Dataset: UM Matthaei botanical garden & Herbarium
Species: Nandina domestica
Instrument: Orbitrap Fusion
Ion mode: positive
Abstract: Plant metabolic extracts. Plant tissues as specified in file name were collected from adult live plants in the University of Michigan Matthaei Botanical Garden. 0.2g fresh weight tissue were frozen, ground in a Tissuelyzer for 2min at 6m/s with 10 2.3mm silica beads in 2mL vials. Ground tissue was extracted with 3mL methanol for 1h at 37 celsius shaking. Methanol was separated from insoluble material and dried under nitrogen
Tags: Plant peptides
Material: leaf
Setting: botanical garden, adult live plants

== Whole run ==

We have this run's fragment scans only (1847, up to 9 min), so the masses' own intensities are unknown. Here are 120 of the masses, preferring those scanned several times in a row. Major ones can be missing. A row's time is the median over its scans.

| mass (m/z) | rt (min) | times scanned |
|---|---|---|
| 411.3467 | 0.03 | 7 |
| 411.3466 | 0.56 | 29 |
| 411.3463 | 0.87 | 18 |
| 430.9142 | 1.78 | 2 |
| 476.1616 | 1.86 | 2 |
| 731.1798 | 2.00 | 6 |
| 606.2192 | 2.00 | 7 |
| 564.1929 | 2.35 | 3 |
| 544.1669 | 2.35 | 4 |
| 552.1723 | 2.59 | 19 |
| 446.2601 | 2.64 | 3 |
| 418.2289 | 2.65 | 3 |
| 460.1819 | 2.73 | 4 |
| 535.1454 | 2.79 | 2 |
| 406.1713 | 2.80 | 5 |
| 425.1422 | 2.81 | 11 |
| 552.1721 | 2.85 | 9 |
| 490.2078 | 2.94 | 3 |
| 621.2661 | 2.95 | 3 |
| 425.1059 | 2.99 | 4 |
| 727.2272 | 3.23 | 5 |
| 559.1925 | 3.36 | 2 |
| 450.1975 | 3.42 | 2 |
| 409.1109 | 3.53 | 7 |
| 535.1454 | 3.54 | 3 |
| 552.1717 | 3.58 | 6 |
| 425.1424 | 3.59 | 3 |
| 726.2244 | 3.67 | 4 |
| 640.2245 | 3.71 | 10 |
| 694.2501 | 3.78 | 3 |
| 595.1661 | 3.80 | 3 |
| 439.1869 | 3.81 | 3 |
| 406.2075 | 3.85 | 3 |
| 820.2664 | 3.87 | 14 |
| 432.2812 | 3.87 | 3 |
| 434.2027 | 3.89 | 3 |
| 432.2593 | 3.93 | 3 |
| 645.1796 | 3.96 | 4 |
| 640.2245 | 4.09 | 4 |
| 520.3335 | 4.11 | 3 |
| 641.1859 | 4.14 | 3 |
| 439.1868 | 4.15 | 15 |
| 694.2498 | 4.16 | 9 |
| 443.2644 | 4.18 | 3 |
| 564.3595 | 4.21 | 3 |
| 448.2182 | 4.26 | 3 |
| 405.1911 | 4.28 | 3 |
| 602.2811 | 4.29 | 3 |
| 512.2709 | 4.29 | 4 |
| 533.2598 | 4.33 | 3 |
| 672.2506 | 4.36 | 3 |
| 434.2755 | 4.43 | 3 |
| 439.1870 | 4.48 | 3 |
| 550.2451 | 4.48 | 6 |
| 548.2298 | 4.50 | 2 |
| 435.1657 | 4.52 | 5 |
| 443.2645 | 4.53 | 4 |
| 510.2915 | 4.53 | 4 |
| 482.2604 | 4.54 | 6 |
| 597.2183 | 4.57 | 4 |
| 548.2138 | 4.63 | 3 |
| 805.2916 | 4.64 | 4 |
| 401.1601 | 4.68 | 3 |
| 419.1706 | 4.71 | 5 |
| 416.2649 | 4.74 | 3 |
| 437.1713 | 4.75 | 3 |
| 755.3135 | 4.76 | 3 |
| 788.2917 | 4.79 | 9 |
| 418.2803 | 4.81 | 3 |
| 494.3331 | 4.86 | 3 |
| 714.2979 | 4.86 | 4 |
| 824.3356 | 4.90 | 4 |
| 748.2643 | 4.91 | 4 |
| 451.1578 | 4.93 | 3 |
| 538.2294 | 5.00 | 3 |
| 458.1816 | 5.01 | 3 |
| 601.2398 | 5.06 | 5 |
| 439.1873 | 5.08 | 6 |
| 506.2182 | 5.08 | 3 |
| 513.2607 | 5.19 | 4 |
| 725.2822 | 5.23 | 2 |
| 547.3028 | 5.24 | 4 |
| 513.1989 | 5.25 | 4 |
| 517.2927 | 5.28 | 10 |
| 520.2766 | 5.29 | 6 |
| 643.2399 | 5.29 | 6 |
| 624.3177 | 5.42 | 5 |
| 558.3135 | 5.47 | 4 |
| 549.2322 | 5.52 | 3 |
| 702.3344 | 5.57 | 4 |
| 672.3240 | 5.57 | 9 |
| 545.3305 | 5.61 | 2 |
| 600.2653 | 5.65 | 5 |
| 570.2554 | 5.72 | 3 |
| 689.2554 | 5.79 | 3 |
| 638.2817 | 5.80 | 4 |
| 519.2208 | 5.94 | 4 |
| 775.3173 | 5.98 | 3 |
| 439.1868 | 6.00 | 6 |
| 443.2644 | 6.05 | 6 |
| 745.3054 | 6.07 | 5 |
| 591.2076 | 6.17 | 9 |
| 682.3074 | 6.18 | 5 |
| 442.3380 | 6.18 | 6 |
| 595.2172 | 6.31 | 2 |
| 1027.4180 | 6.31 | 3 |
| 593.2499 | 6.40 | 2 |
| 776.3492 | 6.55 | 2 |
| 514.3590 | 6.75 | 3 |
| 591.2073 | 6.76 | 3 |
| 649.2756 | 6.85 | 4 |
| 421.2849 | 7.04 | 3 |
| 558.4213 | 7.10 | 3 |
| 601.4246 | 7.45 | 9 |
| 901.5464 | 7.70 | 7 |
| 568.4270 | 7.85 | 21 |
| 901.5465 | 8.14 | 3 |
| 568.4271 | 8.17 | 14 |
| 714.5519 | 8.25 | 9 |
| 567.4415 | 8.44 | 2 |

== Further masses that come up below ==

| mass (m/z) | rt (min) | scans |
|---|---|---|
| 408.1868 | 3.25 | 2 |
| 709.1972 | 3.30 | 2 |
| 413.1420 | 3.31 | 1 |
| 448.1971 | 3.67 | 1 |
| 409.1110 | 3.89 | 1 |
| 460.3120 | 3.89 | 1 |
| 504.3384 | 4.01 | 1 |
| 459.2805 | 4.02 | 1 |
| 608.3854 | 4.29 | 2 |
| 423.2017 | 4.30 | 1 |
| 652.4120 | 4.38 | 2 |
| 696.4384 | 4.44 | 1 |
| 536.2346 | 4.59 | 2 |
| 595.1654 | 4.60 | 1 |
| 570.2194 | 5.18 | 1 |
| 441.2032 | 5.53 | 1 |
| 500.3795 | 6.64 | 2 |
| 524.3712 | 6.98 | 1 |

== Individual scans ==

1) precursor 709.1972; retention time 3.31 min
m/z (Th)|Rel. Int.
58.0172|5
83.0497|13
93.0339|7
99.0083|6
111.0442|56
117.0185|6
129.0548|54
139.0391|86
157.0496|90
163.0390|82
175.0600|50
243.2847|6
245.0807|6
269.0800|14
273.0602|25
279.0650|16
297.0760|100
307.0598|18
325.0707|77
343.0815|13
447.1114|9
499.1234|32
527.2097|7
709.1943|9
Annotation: Tentatively O=C(OC1CC(O)(C(=O)O)CC(O)C1O)C1C(C(=O)OC2CC(O)(C(=O)O)CC(O)C2O)C(c2ccc(O)c(O)c2)C1c1ccc(O)c(O)c1 or a related isomer (C32H36O18, [M+H]+).
Structure candidates for C32H36O18 [M+H]+, most likely first:
- O=C(OC1CC(O)(C(=O)O)CC(O)C1O)C1C(C(=O)OC2CC(O)(C(=O)O)CC(O)C2O)C(c2ccc(O)c(O)c2)C1c1ccc(O)c(O)c1, p=0.29
- something else, p=0.71
Annotated peaks:
- 83.0497 C5H7O+
- 93.0339 C6H5O+
- 99.0083 C4H3O3+
- 111.0442 C6H7O2+
- 117.0185 C4H5O4+
- 129.0548 C6H9O3+
- 139.0391 C7H7O3+
- 157.0496 C7H9O4+
- 163.0390 C9H7O3+
- 175.0600 C7H11O5+
- 245.0807 C14H13O4+
- 269.0800 C16H13O4+
- 273.0602 C11H13O8+
- 279.0650 C17H11O4+
- 297.0760 C17H13O5+
- 307.0598 C18H11O5+
- 325.0707 C18H13O6+
- 343.0815 C18H15O7+
- 499.1234 C25H23O11+
- 709.1943 precursor

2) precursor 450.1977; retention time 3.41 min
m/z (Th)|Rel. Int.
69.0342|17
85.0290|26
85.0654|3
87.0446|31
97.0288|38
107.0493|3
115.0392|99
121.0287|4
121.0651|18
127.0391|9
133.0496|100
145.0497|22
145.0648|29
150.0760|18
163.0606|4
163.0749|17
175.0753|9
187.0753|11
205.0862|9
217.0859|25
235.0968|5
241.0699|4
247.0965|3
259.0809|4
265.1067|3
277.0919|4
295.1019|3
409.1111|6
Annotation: [M+NH4]+ of C19H28O11: osmanthuside H, OCC1(O)COC(OCC2OC(OCCc3ccc(O)cc3)C(O)C(O)C2O)C1O, or an isomer much like it. Class: Phenols.
Annotated peaks:
- 69.0342 C4H5O+
- 85.0290 C4H5O2+
- 87.0446 C4H7O2+
- 97.0288 C5H5O2+
- 115.0392 C5H7O3+
- 121.0651 C8H9O+
- 127.0391 C6H7O3+
- 133.0496 C5H9O4+
- 145.0497 C6H9O4+
- 145.0648 C10H9O+
- 150.0760 C5H12NO4+
- 163.0749 C10H11O2+
- 175.0753 C11H11O2+
- 187.0753 C12H11O2+
- 205.0862 C12H13O3+
- 217.0859 C13H13O3+
- 235.0968 C13H15O4+
- 241.0699 C11H13O6+
- 259.0809 C11H15O7+ (C8H17NO4 lost)
- 277.0919 C11H17O8+ (C8H15NO3 lost)

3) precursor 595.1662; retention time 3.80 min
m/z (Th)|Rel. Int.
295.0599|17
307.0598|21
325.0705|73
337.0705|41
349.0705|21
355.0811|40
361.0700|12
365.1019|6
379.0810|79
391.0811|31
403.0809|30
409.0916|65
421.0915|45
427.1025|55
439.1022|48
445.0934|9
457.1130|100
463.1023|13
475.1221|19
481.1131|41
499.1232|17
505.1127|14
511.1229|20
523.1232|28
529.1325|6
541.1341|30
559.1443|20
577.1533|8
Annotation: Level 2: Vicenin 2 | C27H30O15 | [M+H]+ | O=c1cc(-c2ccc(O)cc2)oc2c(C3OC(CO)C(O)C(O)C3O)c(O)c(C3OC(CO)C(O)C(O)C3O)c(O)c12.
Annotated peaks:
- 295.0599 C17H11O5+
- 307.0598 C18H11O5+
- 325.0705 C18H13O6+
- 337.0705 C19H13O6+
- 355.0811 C19H15O7+
- 365.1019 C21H17O6+
- 427.1025 C22H19O9+ (C5H12O6 lost)
- 445.0934 C25H17O8+
- 457.1130 C23H21O10+ (C4H10O5 lost)
- 463.1023 C25H19O9+
- 481.1131 C25H21O10+
- 499.1232 C25H23O11+
- 505.1127 C27H21O10+
- 511.1229 C26H23O11+
- 523.1232 C27H23O11+
- 541.1341 C27H25O12+ (3 H2O lost)
- 559.1443 C27H27O13+ (2 H2O lost)

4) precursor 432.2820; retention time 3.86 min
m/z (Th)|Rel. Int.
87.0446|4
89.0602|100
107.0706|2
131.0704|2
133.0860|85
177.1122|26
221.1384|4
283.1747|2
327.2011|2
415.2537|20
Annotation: Likely Nonaethylene glycol, OCCOCCOCCOCCOCCOCCOCCOCCOCCO (C18H38O10, [M+NH4]+). Class: Organooxygen compounds.
Structure candidates for C18H38O10 [M+NH4]+, most likely first:
- Nonaethylene glycol, OCCOCCOCCOCCOCCOCCOCCOCCOCCO, p=0.88
- something else, p=0.12
Annotated peaks:
- 87.0446 C4H7O2+
- 89.0602 C4H9O2+ from *CCOCCO
- 133.0860 C6H13O3+ from *CCOCCOCCO
- 177.1122 C8H17O4+ from *CCOCCOCCOCCO
- 221.1384 C10H21O5+ from *CCOCCOCCOCCOCCO
- 415.2537 C18H39O10+ (NH3 lost)

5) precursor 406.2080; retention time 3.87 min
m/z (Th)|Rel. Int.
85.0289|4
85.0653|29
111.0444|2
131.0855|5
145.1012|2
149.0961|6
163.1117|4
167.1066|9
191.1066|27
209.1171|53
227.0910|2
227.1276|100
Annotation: C18H28O9, seen as [M+NH4]+. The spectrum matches 12:4+3O fatty acyl hexoside, O=C(O)CC1CCC(=O)C1CC=CCCOC1OC(CO)C(O)C(O)C1O (MSI level 2). Stereochemistry is not determined.
Annotated peaks:
- 85.0289 C4H5O2+
- 85.0653 C5H9O+
- 111.0444 C6H7O2+
- 131.0855 C10H11+
- 145.1012 C11H13+
- 149.0961 C10H13O+
- 163.1117 C11H15O+
- 167.1066 C10H15O2+
- 191.1066 C12H15O2+
- 209.1171 C12H17O3+ (C6H15NO6 lost)
- 227.1276 C12H19O4+ (C6H13NO5 lost)

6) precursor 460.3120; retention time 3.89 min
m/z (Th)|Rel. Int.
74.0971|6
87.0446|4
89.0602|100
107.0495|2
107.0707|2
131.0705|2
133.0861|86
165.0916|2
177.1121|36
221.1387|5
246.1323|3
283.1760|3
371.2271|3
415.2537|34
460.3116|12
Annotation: Tentatively PEG-10EO, CCOCCOCCOCCOCCOCCOCCOCCOCCOCCO (C20H42O10, [M+NH4]+). Class: Organooxygen compounds.
Structure candidates for C20H42O10 [M+NH4]+, most likely first:
- PEG-10EO, CCOCCOCCOCCOCCOCCOCCOCCOCCOCCO, p=0.54
- something else, p=0.46
Annotated peaks:
- 87.0446 C4H7O2+
- 89.0602 C4H9O2+
- 133.0861 C6H13O3+
- 177.1121 C8H17O4+
- 221.1387 C10H21O5+
- 415.2537 C18H39O10+ (C2H7N lost)
- 460.3116 precursor

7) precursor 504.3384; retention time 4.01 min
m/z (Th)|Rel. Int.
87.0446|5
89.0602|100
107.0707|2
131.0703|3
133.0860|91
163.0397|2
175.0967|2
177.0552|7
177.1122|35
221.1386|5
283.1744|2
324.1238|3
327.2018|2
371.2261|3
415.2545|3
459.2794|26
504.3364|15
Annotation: Tentatively CCOCCOCCOCCOCCOCCOCCOCCOCCOCCOCCO (C22H46O11, [M+NH4]+). Class: Organooxygen compounds.
Structure candidates for C22H46O11 [M+NH4]+, most likely first:
- CCOCCOCCOCCOCCOCCOCCOCCOCCOCCOCCO, p=0.64
- OCCOCCOCCOCCOCCCCOCCOCCOCCOCCOCCO, p=0.03
- something else, p=0.33
Annotated peaks:
- 87.0446 C4H7O2+
- 89.0602 C4H9O2+
- 133.0860 C6H13O3+
- 177.0552 C10H9O3+
- 177.1122 C8H17O4+
- 221.1386 C10H21O5+
- 459.2794 C20H43O11+ (C2H7N lost)
- 504.3364 precursor

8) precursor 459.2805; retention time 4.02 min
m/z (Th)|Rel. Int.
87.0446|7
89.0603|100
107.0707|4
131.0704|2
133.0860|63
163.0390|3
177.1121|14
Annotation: [M+H]+ of C20H42O11: decaethylene glycol, OCCOCCOCCOCCOCCOCCOCCOCCOCCOCCO. Class: Organooxygen compounds.
Structure candidates for C20H42O11 [M+H]+, most likely first:
- decaethylene glycol, OCCOCCOCCOCCOCCOCCOCCOCCOCCOCCO, p=0.92
- something else, p=0.08
Annotated peaks:
- 87.0446 C4H7O2+
- 89.0603 C4H9O2+ from *CCOCCO
- 133.0860 C6H13O3+ from *CCOCCOCCO
- 177.1121 C8H17O4+ from *CCOCCOCCOCCO

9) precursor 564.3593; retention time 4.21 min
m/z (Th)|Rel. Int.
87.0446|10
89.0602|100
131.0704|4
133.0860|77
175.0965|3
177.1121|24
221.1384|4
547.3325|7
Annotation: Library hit: dodecaethylene glycol; C24H50O13; [M+NH4]+; OCCOCCOCCOCCOCCOCCOCCOCCOCCOCCOCCOCCO. Compound class: Organooxygen compounds.
Annotated peaks:
- 87.0446 C4H7O2+
- 89.0602 C4H9O2+ from *CCOCCO
- 131.0704 C6H11O3+
- 133.0860 C6H13O3+ from *CCOCCOCCO
- 175.0965 C8H15O4+
- 177.1121 C8H17O4+ from *CCOCCOCCOCCO
- 221.1384 C10H21O5+ from *CCOCCOCCOCCOCCO
- 547.3325 C24H51O13+ (NH3 lost)

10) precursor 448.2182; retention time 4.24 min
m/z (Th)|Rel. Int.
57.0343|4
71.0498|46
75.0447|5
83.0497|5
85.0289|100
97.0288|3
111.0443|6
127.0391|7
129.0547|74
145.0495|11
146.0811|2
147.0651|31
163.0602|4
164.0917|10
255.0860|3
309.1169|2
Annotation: Tentatively CC1OC(OC2C(O)C(CO)OC(OCCc3ccccc3)C2O)C(O)C(O)C1O or a related isomer (C20H30O10, [M+NH4]+). Class: Organooxygen compounds.
Annotated peaks:
- 71.0498 C4H7O+
- 75.0447 C3H7O2+
- 83.0497 C5H7O+
- 85.0289 C4H5O2+
- 111.0443 C6H7O2+
- 127.0391 C6H7O3+
- 129.0547 C6H9O3+
- 145.0495 C6H9O4+
- 147.0651 C6H11O4+
- 164.0917 C6H14NO4+

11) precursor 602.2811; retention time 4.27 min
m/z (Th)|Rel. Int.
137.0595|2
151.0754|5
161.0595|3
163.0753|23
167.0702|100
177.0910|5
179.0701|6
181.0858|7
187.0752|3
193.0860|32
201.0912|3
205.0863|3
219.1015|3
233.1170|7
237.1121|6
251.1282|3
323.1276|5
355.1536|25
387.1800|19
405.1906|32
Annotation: Tentatively COc1cc(CC(CO)C(COC2OC(CO)C(O)C(O)C2O)Cc2cc(OC)c(O)c(OC)c2)cc(OC)c1O or a related isomer (C28H40O13, [M+NH4]+). Class: Lignan glycosides.
Structure candidates for C28H40O13 [M+NH4]+, most likely first:
- COc1cc(CC(CO)C(COC2OC(CO)C(O)C(O)C2O)Cc2cc(OC)c(O)c(OC)c2)cc(OC)c1O, p=0.23
- COCC(Cc1cc(OC)c(O)c(OC)c1)C(COC1OC(CO)C(O)C(O)C1O)Cc1cc(O)c(O)c(OC)c1, p=0.04
- COc1cc(CC(CO)C(CO)Cc2cc(OC)c(OC3OC(CO)C(O)C(O)C3O)c(OC)c2)cc(OC)c1O, p=0.03
- something else, p=0.70
Annotated peaks:
- 151.0754 C9H11O2+
- 163.0753 C10H11O2+
- 167.0702 C9H11O3+
- 177.0910 C11H13O2+
- 179.0701 C10H11O3+
- 181.0858 C10H13O3+
- 193.0860 C11H13O3+
- 233.1170 C14H17O3+
- 237.1121 C13H17O4+
- 323.1276 C20H19O4+
- 405.1906 C22H29O7+ (C6H15NO6 lost)

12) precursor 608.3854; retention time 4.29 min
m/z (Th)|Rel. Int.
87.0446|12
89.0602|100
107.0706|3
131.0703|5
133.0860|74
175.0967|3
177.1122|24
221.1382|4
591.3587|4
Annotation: Tentative: HO-PEG13-OH (C26H54O14, [M+NH4]+), OCCOCCOCCOCCOCCOCCOCCOCCOCCOCCOCCOCCOCCO, or a close isomer.
Annotated peaks:
- 87.0446 C4H7O2+
- 89.0602 C4H9O2+
- 133.0860 C6H13O3+
- 177.1122 C8H17O4+
- 221.1382 C10H21O5+

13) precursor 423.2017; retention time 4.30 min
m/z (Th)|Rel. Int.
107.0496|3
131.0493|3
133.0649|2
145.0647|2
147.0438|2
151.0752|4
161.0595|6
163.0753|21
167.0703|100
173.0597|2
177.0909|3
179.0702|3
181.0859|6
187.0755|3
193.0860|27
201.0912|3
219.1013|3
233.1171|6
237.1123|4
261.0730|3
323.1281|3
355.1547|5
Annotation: Tentatively 5,5'-Dimethoxysecoisolariciresinol, COc1cc(CC(CO)C(CO)Cc2cc(OC)c(O)c(OC)c2)cc(OC)c1O (C22H30O8, [M+H]+). Class: Dibenzylbutane lignans.
Structure candidates for C22H30O8 [M+H]+, most likely first:
- 5,5'-Dimethoxysecoisolariciresinol, COc1cc(CC(CO)C(CO)Cc2cc(OC)c(O)c(OC)c2)cc(OC)c1O, p=0.56
- COc1cc(CC(O)C(O)CC(O)CCc2cc(OC)c(O)c(OC)c2)ccc1O, p=0.04
- something else, p=0.40
Annotated peaks:
- 151.0752 C9H11O2+
- 161.0595 C10H9O2+
- 163.0753 C10H11O2+
- 167.0703 C9H11O3+
- 181.0859 C10H13O3+
- 193.0860 C11H13O3+
- 233.1171 C14H17O3+ (C8H14O5 lost)
- 355.1547 C21H23O5+

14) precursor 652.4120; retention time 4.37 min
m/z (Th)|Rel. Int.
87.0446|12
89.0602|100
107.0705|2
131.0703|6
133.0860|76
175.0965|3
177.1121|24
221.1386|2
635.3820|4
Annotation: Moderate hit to HO-PEG14-OH, OCCOCCOCCOCCOCCOCCOCCOCCOCCOCCOCCOCCOCCOCCO; C28H58O15 as [M+NH4]+. The formula is firmer than the structure.
Annotated peaks:
- 87.0446 C4H7O2+
- 89.0602 C4H9O2+
- 131.0703 C6H11O3+
- 133.0860 C6H13O3+
- 175.0965 C8H15O4+
- 177.1121 C8H17O4+
- 221.1386 C10H21O5+

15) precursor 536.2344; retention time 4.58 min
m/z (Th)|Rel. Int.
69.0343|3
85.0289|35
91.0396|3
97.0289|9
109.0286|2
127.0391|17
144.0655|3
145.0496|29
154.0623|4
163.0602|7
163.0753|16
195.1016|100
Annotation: Tentatively C=CCc1cc(OC)c(OC2OC(COC3OC(CO)C(O)C(O)C3O)C(O)C(O)C2O)c(OC)c1 or a related isomer (C23H34O13, [M+NH4]+).
Structure candidates for C23H34O13 [M+NH4]+, most likely first:
- C=CCc1cc(OC)c(OC2OC(COC3OC(CO)C(O)C(O)C3O)C(O)C(O)C2O)c(OC)c1, p=0.23
- something else, p=0.77
Annotated peaks:
- 85.0289 C4H5O2+
- 97.0289 C5H5O2+
- 127.0391 C6H7O3+
- 145.0496 C6H9O4+
- 163.0602 C6H11O5+
- 163.0753 C10H11O2+
- 195.1016 C11H15O3+

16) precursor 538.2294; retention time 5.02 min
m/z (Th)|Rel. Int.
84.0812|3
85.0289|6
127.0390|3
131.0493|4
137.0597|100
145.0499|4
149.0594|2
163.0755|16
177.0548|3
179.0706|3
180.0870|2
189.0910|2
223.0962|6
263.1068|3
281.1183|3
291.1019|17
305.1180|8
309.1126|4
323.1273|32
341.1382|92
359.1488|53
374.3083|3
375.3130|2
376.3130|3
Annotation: Tentatively Matairesinoside, COc1cc(CC2COC(=O)C2Cc2ccc(OC3OC(CO)C(O)C(O)C3O)c(OC)c2)ccc1O or a related isomer (C26H32O11, [M+NH4]+). Class: Lignan glycosides.
Annotated peaks:
- 85.0289 C4H5O2+
- 131.0493 C9H7O+
- 137.0597 C8H9O2+
- 145.0499 C6H9O4+
- 163.0755 C10H11O2+
- 223.0962 C12H15O4+
- 291.1019 C19H15O3+
- 341.1382 C20H21O5+ (C6H15NO6 lost)
- 359.1488 C20H23O6+ (C6H13NO5 lost)

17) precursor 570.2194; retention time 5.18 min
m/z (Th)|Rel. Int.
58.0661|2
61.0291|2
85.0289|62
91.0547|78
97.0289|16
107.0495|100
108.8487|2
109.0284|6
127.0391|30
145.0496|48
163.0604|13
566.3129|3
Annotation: Tentatively O=C(OCc1ccccc1)c1ccccc1OC1OC(COC2OC(CO)C(O)C(O)C2O)C(O)C(O)C1O or a related isomer (C26H32O13, [M+NH4]+).
Structure candidates for C26H32O13 [M+NH4]+, most likely first:
- O=C(OCc1ccccc1)c1ccccc1OC1OC(COC2OC(CO)C(O)C(O)C2O)C(O)C(O)C1O, p=0.18
- something else, p=0.82
Annotated peaks:
- 85.0289 C4H5O2+
- 91.0547 C7H7+
- 97.0289 C5H5O2+
- 107.0495 C7H7O+
- 109.0284 C6H5O2+
- 127.0391 C6H7O3+
- 145.0496 C6H9O4+
- 163.0604 C6H11O5+

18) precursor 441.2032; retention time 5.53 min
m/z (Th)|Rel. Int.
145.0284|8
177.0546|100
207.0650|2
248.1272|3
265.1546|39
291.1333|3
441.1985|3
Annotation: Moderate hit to Diferuloyl putrescine, COc1cc(C=CC(=O)NCCCCNC(=O)C=Cc2ccc(O)c(OC)c2)ccc1O; C24H28N2O6 as [M+H]+. The formula is firmer than the structure. Class: Benzenoids / Phenols.
Annotated peaks:
- 145.0284 C9H5O2+
- 177.0546 C10H9O3+
- 248.1272 C14H18NO3+ (C10H11NO3 lost)
- 265.1546 C14H21N2O3+ (C10H8O3 lost)
- 291.1333 C15H19N2O4+ (C9H10O2 lost)
- 441.1985 precursor

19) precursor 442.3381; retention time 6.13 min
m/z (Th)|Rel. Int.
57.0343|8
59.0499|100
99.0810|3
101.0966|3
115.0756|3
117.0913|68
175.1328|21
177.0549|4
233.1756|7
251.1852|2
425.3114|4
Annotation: Likely PPG (7), CC(O)COC(C)COC(C)COC(C)COC(C)COC(C)COC(C)CO (C21H44O8, [M+NH4]+). Class: Organooxygen compounds.
Structure candidates for C21H44O8 [M+NH4]+, most likely first:
- PPG (7), CC(O)COC(C)COC(C)COC(C)COC(C)COC(C)COC(C)CO, p=0.86
- CC(O)COCC(C)OCC(C)OCC(C)OCC(C)OCC(C)OCC(C)O, p=0.03
- something else, p=0.11
Annotated peaks:
- 57.0343 C3H5O+
- 59.0499 C3H7O+
- 117.0913 C6H13O2+
- 175.1328 C9H19O3+
- 233.1756 C12H25O4+
- 425.3114 C21H45O8+ (NH3 lost)

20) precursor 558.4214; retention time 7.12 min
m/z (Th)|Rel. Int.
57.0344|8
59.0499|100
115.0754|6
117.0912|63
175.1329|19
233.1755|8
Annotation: [M+NH4]+ of C27H56O10: PPG (9), CC(O)COC(C)COC(C)COC(C)COC(C)COC(C)COC(C)COC(C)COC(C)CO. Class: Organooxygen compounds.
Structure candidates for C27H56O10 [M+NH4]+, most likely first:
- PPG (9), CC(O)COC(C)COC(C)COC(C)COC(C)COC(C)COC(C)COC(C)COC(C)CO, p=0.97
- something else, p=0.03
Annotated peaks:
- 57.0344 C3H5O+
- 59.0499 C3H7O+
- 115.0754 C6H11O2+
- 117.0912 C6H13O2+
- 175.1329 C9H19O3+
- 233.1755 C12H25O4+

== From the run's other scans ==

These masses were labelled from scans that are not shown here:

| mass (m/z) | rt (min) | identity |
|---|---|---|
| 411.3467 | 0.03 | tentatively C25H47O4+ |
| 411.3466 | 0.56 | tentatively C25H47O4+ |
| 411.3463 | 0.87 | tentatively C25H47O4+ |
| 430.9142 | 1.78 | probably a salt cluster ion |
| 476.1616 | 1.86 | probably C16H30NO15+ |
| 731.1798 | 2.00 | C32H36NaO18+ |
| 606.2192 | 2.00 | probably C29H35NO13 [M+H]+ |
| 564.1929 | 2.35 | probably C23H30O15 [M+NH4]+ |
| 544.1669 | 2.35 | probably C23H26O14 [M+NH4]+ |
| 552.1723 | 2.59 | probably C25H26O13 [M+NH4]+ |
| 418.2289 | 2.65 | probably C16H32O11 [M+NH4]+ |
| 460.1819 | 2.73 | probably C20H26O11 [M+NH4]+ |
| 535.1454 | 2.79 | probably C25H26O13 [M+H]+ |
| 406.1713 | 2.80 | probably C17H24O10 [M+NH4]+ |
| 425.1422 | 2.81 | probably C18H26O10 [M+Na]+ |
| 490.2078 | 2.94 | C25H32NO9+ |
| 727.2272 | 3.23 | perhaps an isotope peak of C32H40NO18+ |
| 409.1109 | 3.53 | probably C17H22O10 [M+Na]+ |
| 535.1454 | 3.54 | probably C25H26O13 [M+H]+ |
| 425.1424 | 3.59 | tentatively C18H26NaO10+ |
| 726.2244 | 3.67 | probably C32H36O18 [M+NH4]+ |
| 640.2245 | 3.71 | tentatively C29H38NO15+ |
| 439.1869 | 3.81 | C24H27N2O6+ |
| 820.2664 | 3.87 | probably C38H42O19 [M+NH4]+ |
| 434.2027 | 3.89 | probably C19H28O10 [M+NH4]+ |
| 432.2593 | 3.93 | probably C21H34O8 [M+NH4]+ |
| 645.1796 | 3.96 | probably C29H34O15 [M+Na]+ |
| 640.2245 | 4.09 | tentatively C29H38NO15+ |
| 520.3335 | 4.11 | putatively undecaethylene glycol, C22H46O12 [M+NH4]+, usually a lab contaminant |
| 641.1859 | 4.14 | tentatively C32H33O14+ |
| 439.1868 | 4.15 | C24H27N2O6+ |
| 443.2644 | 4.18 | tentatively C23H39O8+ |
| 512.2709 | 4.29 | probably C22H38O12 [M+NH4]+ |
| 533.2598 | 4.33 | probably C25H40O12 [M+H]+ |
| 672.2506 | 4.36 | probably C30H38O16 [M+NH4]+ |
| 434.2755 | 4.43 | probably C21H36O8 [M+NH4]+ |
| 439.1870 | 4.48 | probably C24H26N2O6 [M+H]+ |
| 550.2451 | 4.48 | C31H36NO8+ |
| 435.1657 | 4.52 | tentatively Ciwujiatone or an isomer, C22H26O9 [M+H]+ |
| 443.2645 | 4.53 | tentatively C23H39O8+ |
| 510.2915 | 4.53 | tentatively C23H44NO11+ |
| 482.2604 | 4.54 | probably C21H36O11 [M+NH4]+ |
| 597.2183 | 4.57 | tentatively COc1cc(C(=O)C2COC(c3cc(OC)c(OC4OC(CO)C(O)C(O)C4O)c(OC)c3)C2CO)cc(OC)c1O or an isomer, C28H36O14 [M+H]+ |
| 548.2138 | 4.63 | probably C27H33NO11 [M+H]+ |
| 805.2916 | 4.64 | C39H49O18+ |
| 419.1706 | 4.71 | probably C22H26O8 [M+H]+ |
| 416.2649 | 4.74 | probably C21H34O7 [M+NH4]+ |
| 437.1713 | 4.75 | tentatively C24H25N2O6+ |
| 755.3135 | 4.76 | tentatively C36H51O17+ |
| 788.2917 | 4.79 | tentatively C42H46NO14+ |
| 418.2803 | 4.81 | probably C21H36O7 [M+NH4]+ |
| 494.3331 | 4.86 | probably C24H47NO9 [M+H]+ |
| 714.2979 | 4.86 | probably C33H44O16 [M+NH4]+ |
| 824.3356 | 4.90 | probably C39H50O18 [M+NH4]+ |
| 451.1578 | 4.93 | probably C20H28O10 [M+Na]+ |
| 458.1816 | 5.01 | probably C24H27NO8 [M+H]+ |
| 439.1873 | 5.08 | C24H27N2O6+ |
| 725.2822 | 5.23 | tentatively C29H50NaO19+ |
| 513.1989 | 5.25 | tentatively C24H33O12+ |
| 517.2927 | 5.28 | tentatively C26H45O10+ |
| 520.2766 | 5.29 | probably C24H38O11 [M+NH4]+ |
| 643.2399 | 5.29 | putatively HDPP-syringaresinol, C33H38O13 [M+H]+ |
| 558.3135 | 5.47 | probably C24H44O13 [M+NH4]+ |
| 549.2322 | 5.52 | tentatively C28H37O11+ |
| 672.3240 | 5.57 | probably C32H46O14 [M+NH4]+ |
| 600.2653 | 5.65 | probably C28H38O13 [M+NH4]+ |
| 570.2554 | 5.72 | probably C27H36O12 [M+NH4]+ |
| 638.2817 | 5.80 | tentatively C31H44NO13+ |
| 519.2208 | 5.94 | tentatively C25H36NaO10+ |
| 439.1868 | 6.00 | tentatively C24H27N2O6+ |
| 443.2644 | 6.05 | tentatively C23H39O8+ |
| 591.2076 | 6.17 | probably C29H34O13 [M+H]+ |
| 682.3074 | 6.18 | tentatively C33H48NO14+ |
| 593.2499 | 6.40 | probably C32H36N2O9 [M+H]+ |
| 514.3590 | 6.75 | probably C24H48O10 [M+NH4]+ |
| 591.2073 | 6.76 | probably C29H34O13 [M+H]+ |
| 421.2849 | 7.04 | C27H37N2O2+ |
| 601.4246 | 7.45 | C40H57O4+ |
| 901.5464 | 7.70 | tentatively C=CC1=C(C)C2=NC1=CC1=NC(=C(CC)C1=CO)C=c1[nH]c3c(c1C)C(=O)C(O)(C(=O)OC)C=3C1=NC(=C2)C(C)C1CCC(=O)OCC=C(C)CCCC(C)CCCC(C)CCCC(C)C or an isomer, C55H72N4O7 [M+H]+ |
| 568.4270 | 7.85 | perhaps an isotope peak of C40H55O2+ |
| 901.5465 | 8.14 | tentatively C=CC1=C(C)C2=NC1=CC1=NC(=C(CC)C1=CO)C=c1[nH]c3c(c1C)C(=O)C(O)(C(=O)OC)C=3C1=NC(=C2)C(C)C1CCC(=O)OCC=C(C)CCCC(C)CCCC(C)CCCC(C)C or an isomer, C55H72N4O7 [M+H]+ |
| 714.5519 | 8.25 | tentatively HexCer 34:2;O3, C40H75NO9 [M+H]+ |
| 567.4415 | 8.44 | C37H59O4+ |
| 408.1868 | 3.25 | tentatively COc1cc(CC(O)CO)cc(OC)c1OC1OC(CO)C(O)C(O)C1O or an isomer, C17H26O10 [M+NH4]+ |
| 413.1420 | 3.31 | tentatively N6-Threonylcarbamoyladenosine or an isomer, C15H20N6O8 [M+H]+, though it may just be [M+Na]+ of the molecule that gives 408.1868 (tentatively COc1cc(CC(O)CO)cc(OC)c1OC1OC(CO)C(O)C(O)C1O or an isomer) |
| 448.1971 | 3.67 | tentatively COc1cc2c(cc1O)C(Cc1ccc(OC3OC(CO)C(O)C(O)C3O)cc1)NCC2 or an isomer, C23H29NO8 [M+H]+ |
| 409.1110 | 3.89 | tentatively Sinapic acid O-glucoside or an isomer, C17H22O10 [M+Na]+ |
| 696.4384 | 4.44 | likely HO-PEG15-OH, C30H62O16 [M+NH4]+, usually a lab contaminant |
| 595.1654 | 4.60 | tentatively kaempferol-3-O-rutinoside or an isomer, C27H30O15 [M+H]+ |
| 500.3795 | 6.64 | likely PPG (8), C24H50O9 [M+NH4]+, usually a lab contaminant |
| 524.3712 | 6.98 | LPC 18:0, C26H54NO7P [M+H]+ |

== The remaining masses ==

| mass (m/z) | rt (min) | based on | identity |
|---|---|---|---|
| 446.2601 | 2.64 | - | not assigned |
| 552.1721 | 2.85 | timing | probably [M+NH4]+ of the molecule that gives 535.1454 (C25H26O13) |
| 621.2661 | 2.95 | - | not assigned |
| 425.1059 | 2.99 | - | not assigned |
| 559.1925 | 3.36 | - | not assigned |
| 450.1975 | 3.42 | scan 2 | osmanthuside H or an isomer, C19H28O11 [M+NH4]+ |
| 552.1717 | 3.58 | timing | probably [M+NH4]+ of the molecule that gives 535.1454 (C25H26O13) |
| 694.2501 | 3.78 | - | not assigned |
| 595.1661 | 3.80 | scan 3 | putatively Vicenin 2, C27H30O15 [M+H]+ |
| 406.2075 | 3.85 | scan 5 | putatively 12:4+3O fatty acyl hexoside or an isomer, C18H28O9 [M+NH4]+ |
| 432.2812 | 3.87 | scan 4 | likely Nonaethylene glycol, C18H38O10 [M+NH4]+, usually a lab contaminant |
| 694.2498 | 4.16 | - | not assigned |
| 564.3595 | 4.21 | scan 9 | putatively dodecaethylene glycol, C24H50O13 [M+NH4]+, usually a lab contaminant |
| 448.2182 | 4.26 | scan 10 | tentatively CC1OC(OC2C(O)C(CO)OC(OCCc3ccccc3)C2O)C(O)C(O)C1O or an isomer, C20H30O10 [M+NH4]+ |
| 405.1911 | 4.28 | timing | probably [M+H-H2O]+ of the molecule that gives 423.2017 (tentatively 5,5'-Dimethoxysecoisolariciresinol) |
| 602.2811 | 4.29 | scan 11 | tentatively COc1cc(CC(CO)C(COC2OC(CO)C(O)C(O)C2O)Cc2cc(OC)c(O)c(OC)c2)cc(OC)c1O or an isomer, C28H40O13 [M+NH4]+ |
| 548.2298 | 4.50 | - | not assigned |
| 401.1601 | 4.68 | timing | probably [M+H-H2O]+ of the molecule that gives 419.1706 (C22H26O8) |
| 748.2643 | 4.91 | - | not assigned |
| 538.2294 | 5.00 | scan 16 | tentatively Matairesinoside or an isomer, C26H32O11 [M+NH4]+ |
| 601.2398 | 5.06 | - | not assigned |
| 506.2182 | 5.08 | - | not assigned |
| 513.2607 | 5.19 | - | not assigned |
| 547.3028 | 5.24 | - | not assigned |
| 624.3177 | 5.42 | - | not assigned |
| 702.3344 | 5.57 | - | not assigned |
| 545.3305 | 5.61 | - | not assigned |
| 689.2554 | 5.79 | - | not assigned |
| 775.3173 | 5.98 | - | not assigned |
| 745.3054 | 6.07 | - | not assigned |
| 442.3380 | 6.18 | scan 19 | likely PPG (7), C21H44O8 [M+NH4]+, usually a lab contaminant |
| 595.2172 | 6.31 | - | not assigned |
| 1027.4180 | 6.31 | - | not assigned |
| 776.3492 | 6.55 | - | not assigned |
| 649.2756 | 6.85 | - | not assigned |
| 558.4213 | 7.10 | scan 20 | PPG (9), C27H56O10 [M+NH4]+, usually a lab contaminant |
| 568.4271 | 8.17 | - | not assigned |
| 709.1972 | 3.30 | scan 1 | tentatively O=C(OC1CC(O)(C(=O)O)CC(O)C1O)C1C(C(=O)OC2CC(O)(C(=O)O)CC(O)C2O)C(c2ccc(O)c(O)c2)C1c1ccc(O)c(O)c1 or an isomer, C32H36O18 [M+H]+ |
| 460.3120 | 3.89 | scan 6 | tentatively PEG-10EO, C20H42O10 [M+NH4]+, usually a lab contaminant |
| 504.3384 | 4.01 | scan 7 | tentatively CCOCCOCCOCCOCCOCCOCCOCCOCCOCCOCCO, C22H46O11 [M+NH4]+, usually a lab contaminant |
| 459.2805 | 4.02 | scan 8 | decaethylene glycol, C20H42O11 [M+H]+, usually a lab contaminant |
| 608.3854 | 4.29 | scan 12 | tentatively HO-PEG13-OH or an isomer, C26H54O14 [M+NH4]+, usually a lab contaminant |
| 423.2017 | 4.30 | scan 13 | tentatively 5,5'-Dimethoxysecoisolariciresinol, C22H30O8 [M+H]+ |
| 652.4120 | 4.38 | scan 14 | tentatively HO-PEG14-OH or an isomer, C28H58O15 [M+NH4]+, usually a lab contaminant |
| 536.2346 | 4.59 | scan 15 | tentatively C=CCc1cc(OC)c(OC2OC(COC3OC(CO)C(O)C(O)C3O)C(O)C(O)C2O)c(OC)c1 or an isomer, C23H34O13 [M+NH4]+ |
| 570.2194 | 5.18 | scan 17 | tentatively O=C(OCc1ccccc1)c1ccccc1OC1OC(COC2OC(CO)C(O)C(O)C2O)C(O)C(O)C1O or an isomer, C26H32O13 [M+NH4]+ |
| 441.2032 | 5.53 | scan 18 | tentatively Diferuloyl putrescine or an isomer, C24H28N2O6 [M+H]+ |

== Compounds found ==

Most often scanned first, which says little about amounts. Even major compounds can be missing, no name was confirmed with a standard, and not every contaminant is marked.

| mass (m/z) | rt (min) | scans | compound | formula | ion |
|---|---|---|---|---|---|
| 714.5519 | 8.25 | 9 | tentatively HexCer 34:2;O3 | C40H75NO9 | [M+H]+ |
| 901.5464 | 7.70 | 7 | tentatively C=CC1=C(C)C2=NC1=CC1=NC(=C(CC)C1=CO)C=c1[nH]c3c(c1C)C(=O)C(O)(C(=O)OC)C=3C1=NC(=C2)C(C)C1CCC(=O)OCC=C(C)CCCC(C)CCCC(C)CCCC(C)C or an isomer | C55H72N4O7 | [M+H]+ |
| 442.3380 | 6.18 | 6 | likely PPG (7), usually a lab contaminant | C21H44O8 | [M+NH4]+ |
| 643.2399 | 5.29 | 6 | putatively HDPP-syringaresinol | C33H38O13 | [M+H]+ |
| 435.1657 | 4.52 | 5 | tentatively Ciwujiatone or an isomer | C22H26O9 | [M+H]+ |
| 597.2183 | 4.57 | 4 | tentatively COc1cc(C(=O)C2COC(c3cc(OC)c(OC4OC(CO)C(O)C(O)C4O)c(OC)c3)C2CO)cc(OC)c1O or an isomer | C28H36O14 | [M+H]+ |
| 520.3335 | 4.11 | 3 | putatively undecaethylene glycol, usually a lab contaminant | C22H46O12 | [M+NH4]+ |
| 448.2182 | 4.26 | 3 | tentatively CC1OC(OC2C(O)C(CO)OC(OCCc3ccccc3)C2O)C(O)C(O)C1O or an isomer | C20H30O10 | [M+NH4]+ |
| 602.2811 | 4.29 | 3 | tentatively COc1cc(CC(CO)C(COC2OC(CO)C(O)C(O)C2O)Cc2cc(OC)c(O)c(OC)c2)cc(OC)c1O or an isomer | C28H40O13 | [M+NH4]+ |
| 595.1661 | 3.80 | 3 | putatively Vicenin 2 | C27H30O15 | [M+H]+ |
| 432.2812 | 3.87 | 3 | likely Nonaethylene glycol, usually a lab contaminant | C18H38O10 | [M+NH4]+ |
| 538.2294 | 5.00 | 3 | tentatively Matairesinoside or an isomer | C26H32O11 | [M+NH4]+ |
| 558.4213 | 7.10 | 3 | PPG (9), usually a lab contaminant | C27H56O10 | [M+NH4]+ |
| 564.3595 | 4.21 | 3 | putatively dodecaethylene glycol, usually a lab contaminant | C24H50O13 | [M+NH4]+ |
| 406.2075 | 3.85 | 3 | putatively 12:4+3O fatty acyl hexoside or an isomer | C18H28O9 | [M+NH4]+ |
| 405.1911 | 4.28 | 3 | tentatively 5,5'-Dimethoxysecoisolariciresinol | C22H30O8 | probably [M+H-H2O]+ |
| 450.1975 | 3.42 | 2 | osmanthuside H or an isomer | C19H28O11 | [M+NH4]+ |
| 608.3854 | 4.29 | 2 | tentatively HO-PEG13-OH or an isomer, usually a lab contaminant | C26H54O14 | [M+NH4]+ |
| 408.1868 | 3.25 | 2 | tentatively COc1cc(CC(O)CO)cc(OC)c1OC1OC(CO)C(O)C(O)C1O or an isomer | C17H26O10 | [M+NH4]+ |
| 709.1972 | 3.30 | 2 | tentatively O=C(OC1CC(O)(C(=O)O)CC(O)C1O)C1C(C(=O)OC2CC(O)(C(=O)O)CC(O)C2O)C(c2ccc(O)c(O)c2)C1c1ccc(O)c(O)c1 or an isomer | C32H36O18 | [M+H]+ |
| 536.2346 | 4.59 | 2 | tentatively C=CCc1cc(OC)c(OC2OC(COC3OC(CO)C(O)C(O)C3O)C(O)C(O)C2O)c(OC)c1 or an isomer | C23H34O13 | [M+NH4]+ |
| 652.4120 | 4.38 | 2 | tentatively HO-PEG14-OH or an isomer, usually a lab contaminant | C28H58O15 | [M+NH4]+ |
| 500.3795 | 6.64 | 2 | likely PPG (8), usually a lab contaminant | C24H50O9 | [M+NH4]+ |
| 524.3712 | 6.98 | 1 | LPC 18:0 | C26H54NO7P | [M+H]+ |
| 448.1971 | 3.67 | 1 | tentatively COc1cc2c(cc1O)C(Cc1ccc(OC3OC(CO)C(O)C(O)C3O)cc1)NCC2 or an isomer | C23H29NO8 | [M+H]+ |
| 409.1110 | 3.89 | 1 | tentatively Sinapic acid O-glucoside or an isomer | C17H22O10 | [M+Na]+ |
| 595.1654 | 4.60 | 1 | tentatively kaempferol-3-O-rutinoside or an isomer | C27H30O15 | [M+H]+ |
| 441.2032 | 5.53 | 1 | tentatively Diferuloyl putrescine or an isomer | C24H28N2O6 | [M+H]+ |
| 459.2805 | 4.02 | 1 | decaethylene glycol, usually a lab contaminant | C20H42O11 | [M+H]+ |
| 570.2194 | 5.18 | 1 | tentatively O=C(OCc1ccccc1)c1ccccc1OC1OC(COC2OC(CO)C(O)C(O)C2O)C(O)C(O)C1O or an isomer | C26H32O13 | [M+NH4]+ |
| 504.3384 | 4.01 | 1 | tentatively CCOCCOCCOCCOCCOCCOCCOCCOCCOCCOCCO, usually a lab contaminant | C22H46O11 | [M+NH4]+ |
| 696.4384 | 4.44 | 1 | likely HO-PEG15-OH, usually a lab contaminant | C30H62O16 | [M+NH4]+ |
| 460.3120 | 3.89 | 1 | tentatively PEG-10EO, usually a lab contaminant | C20H42O10 | [M+NH4]+ |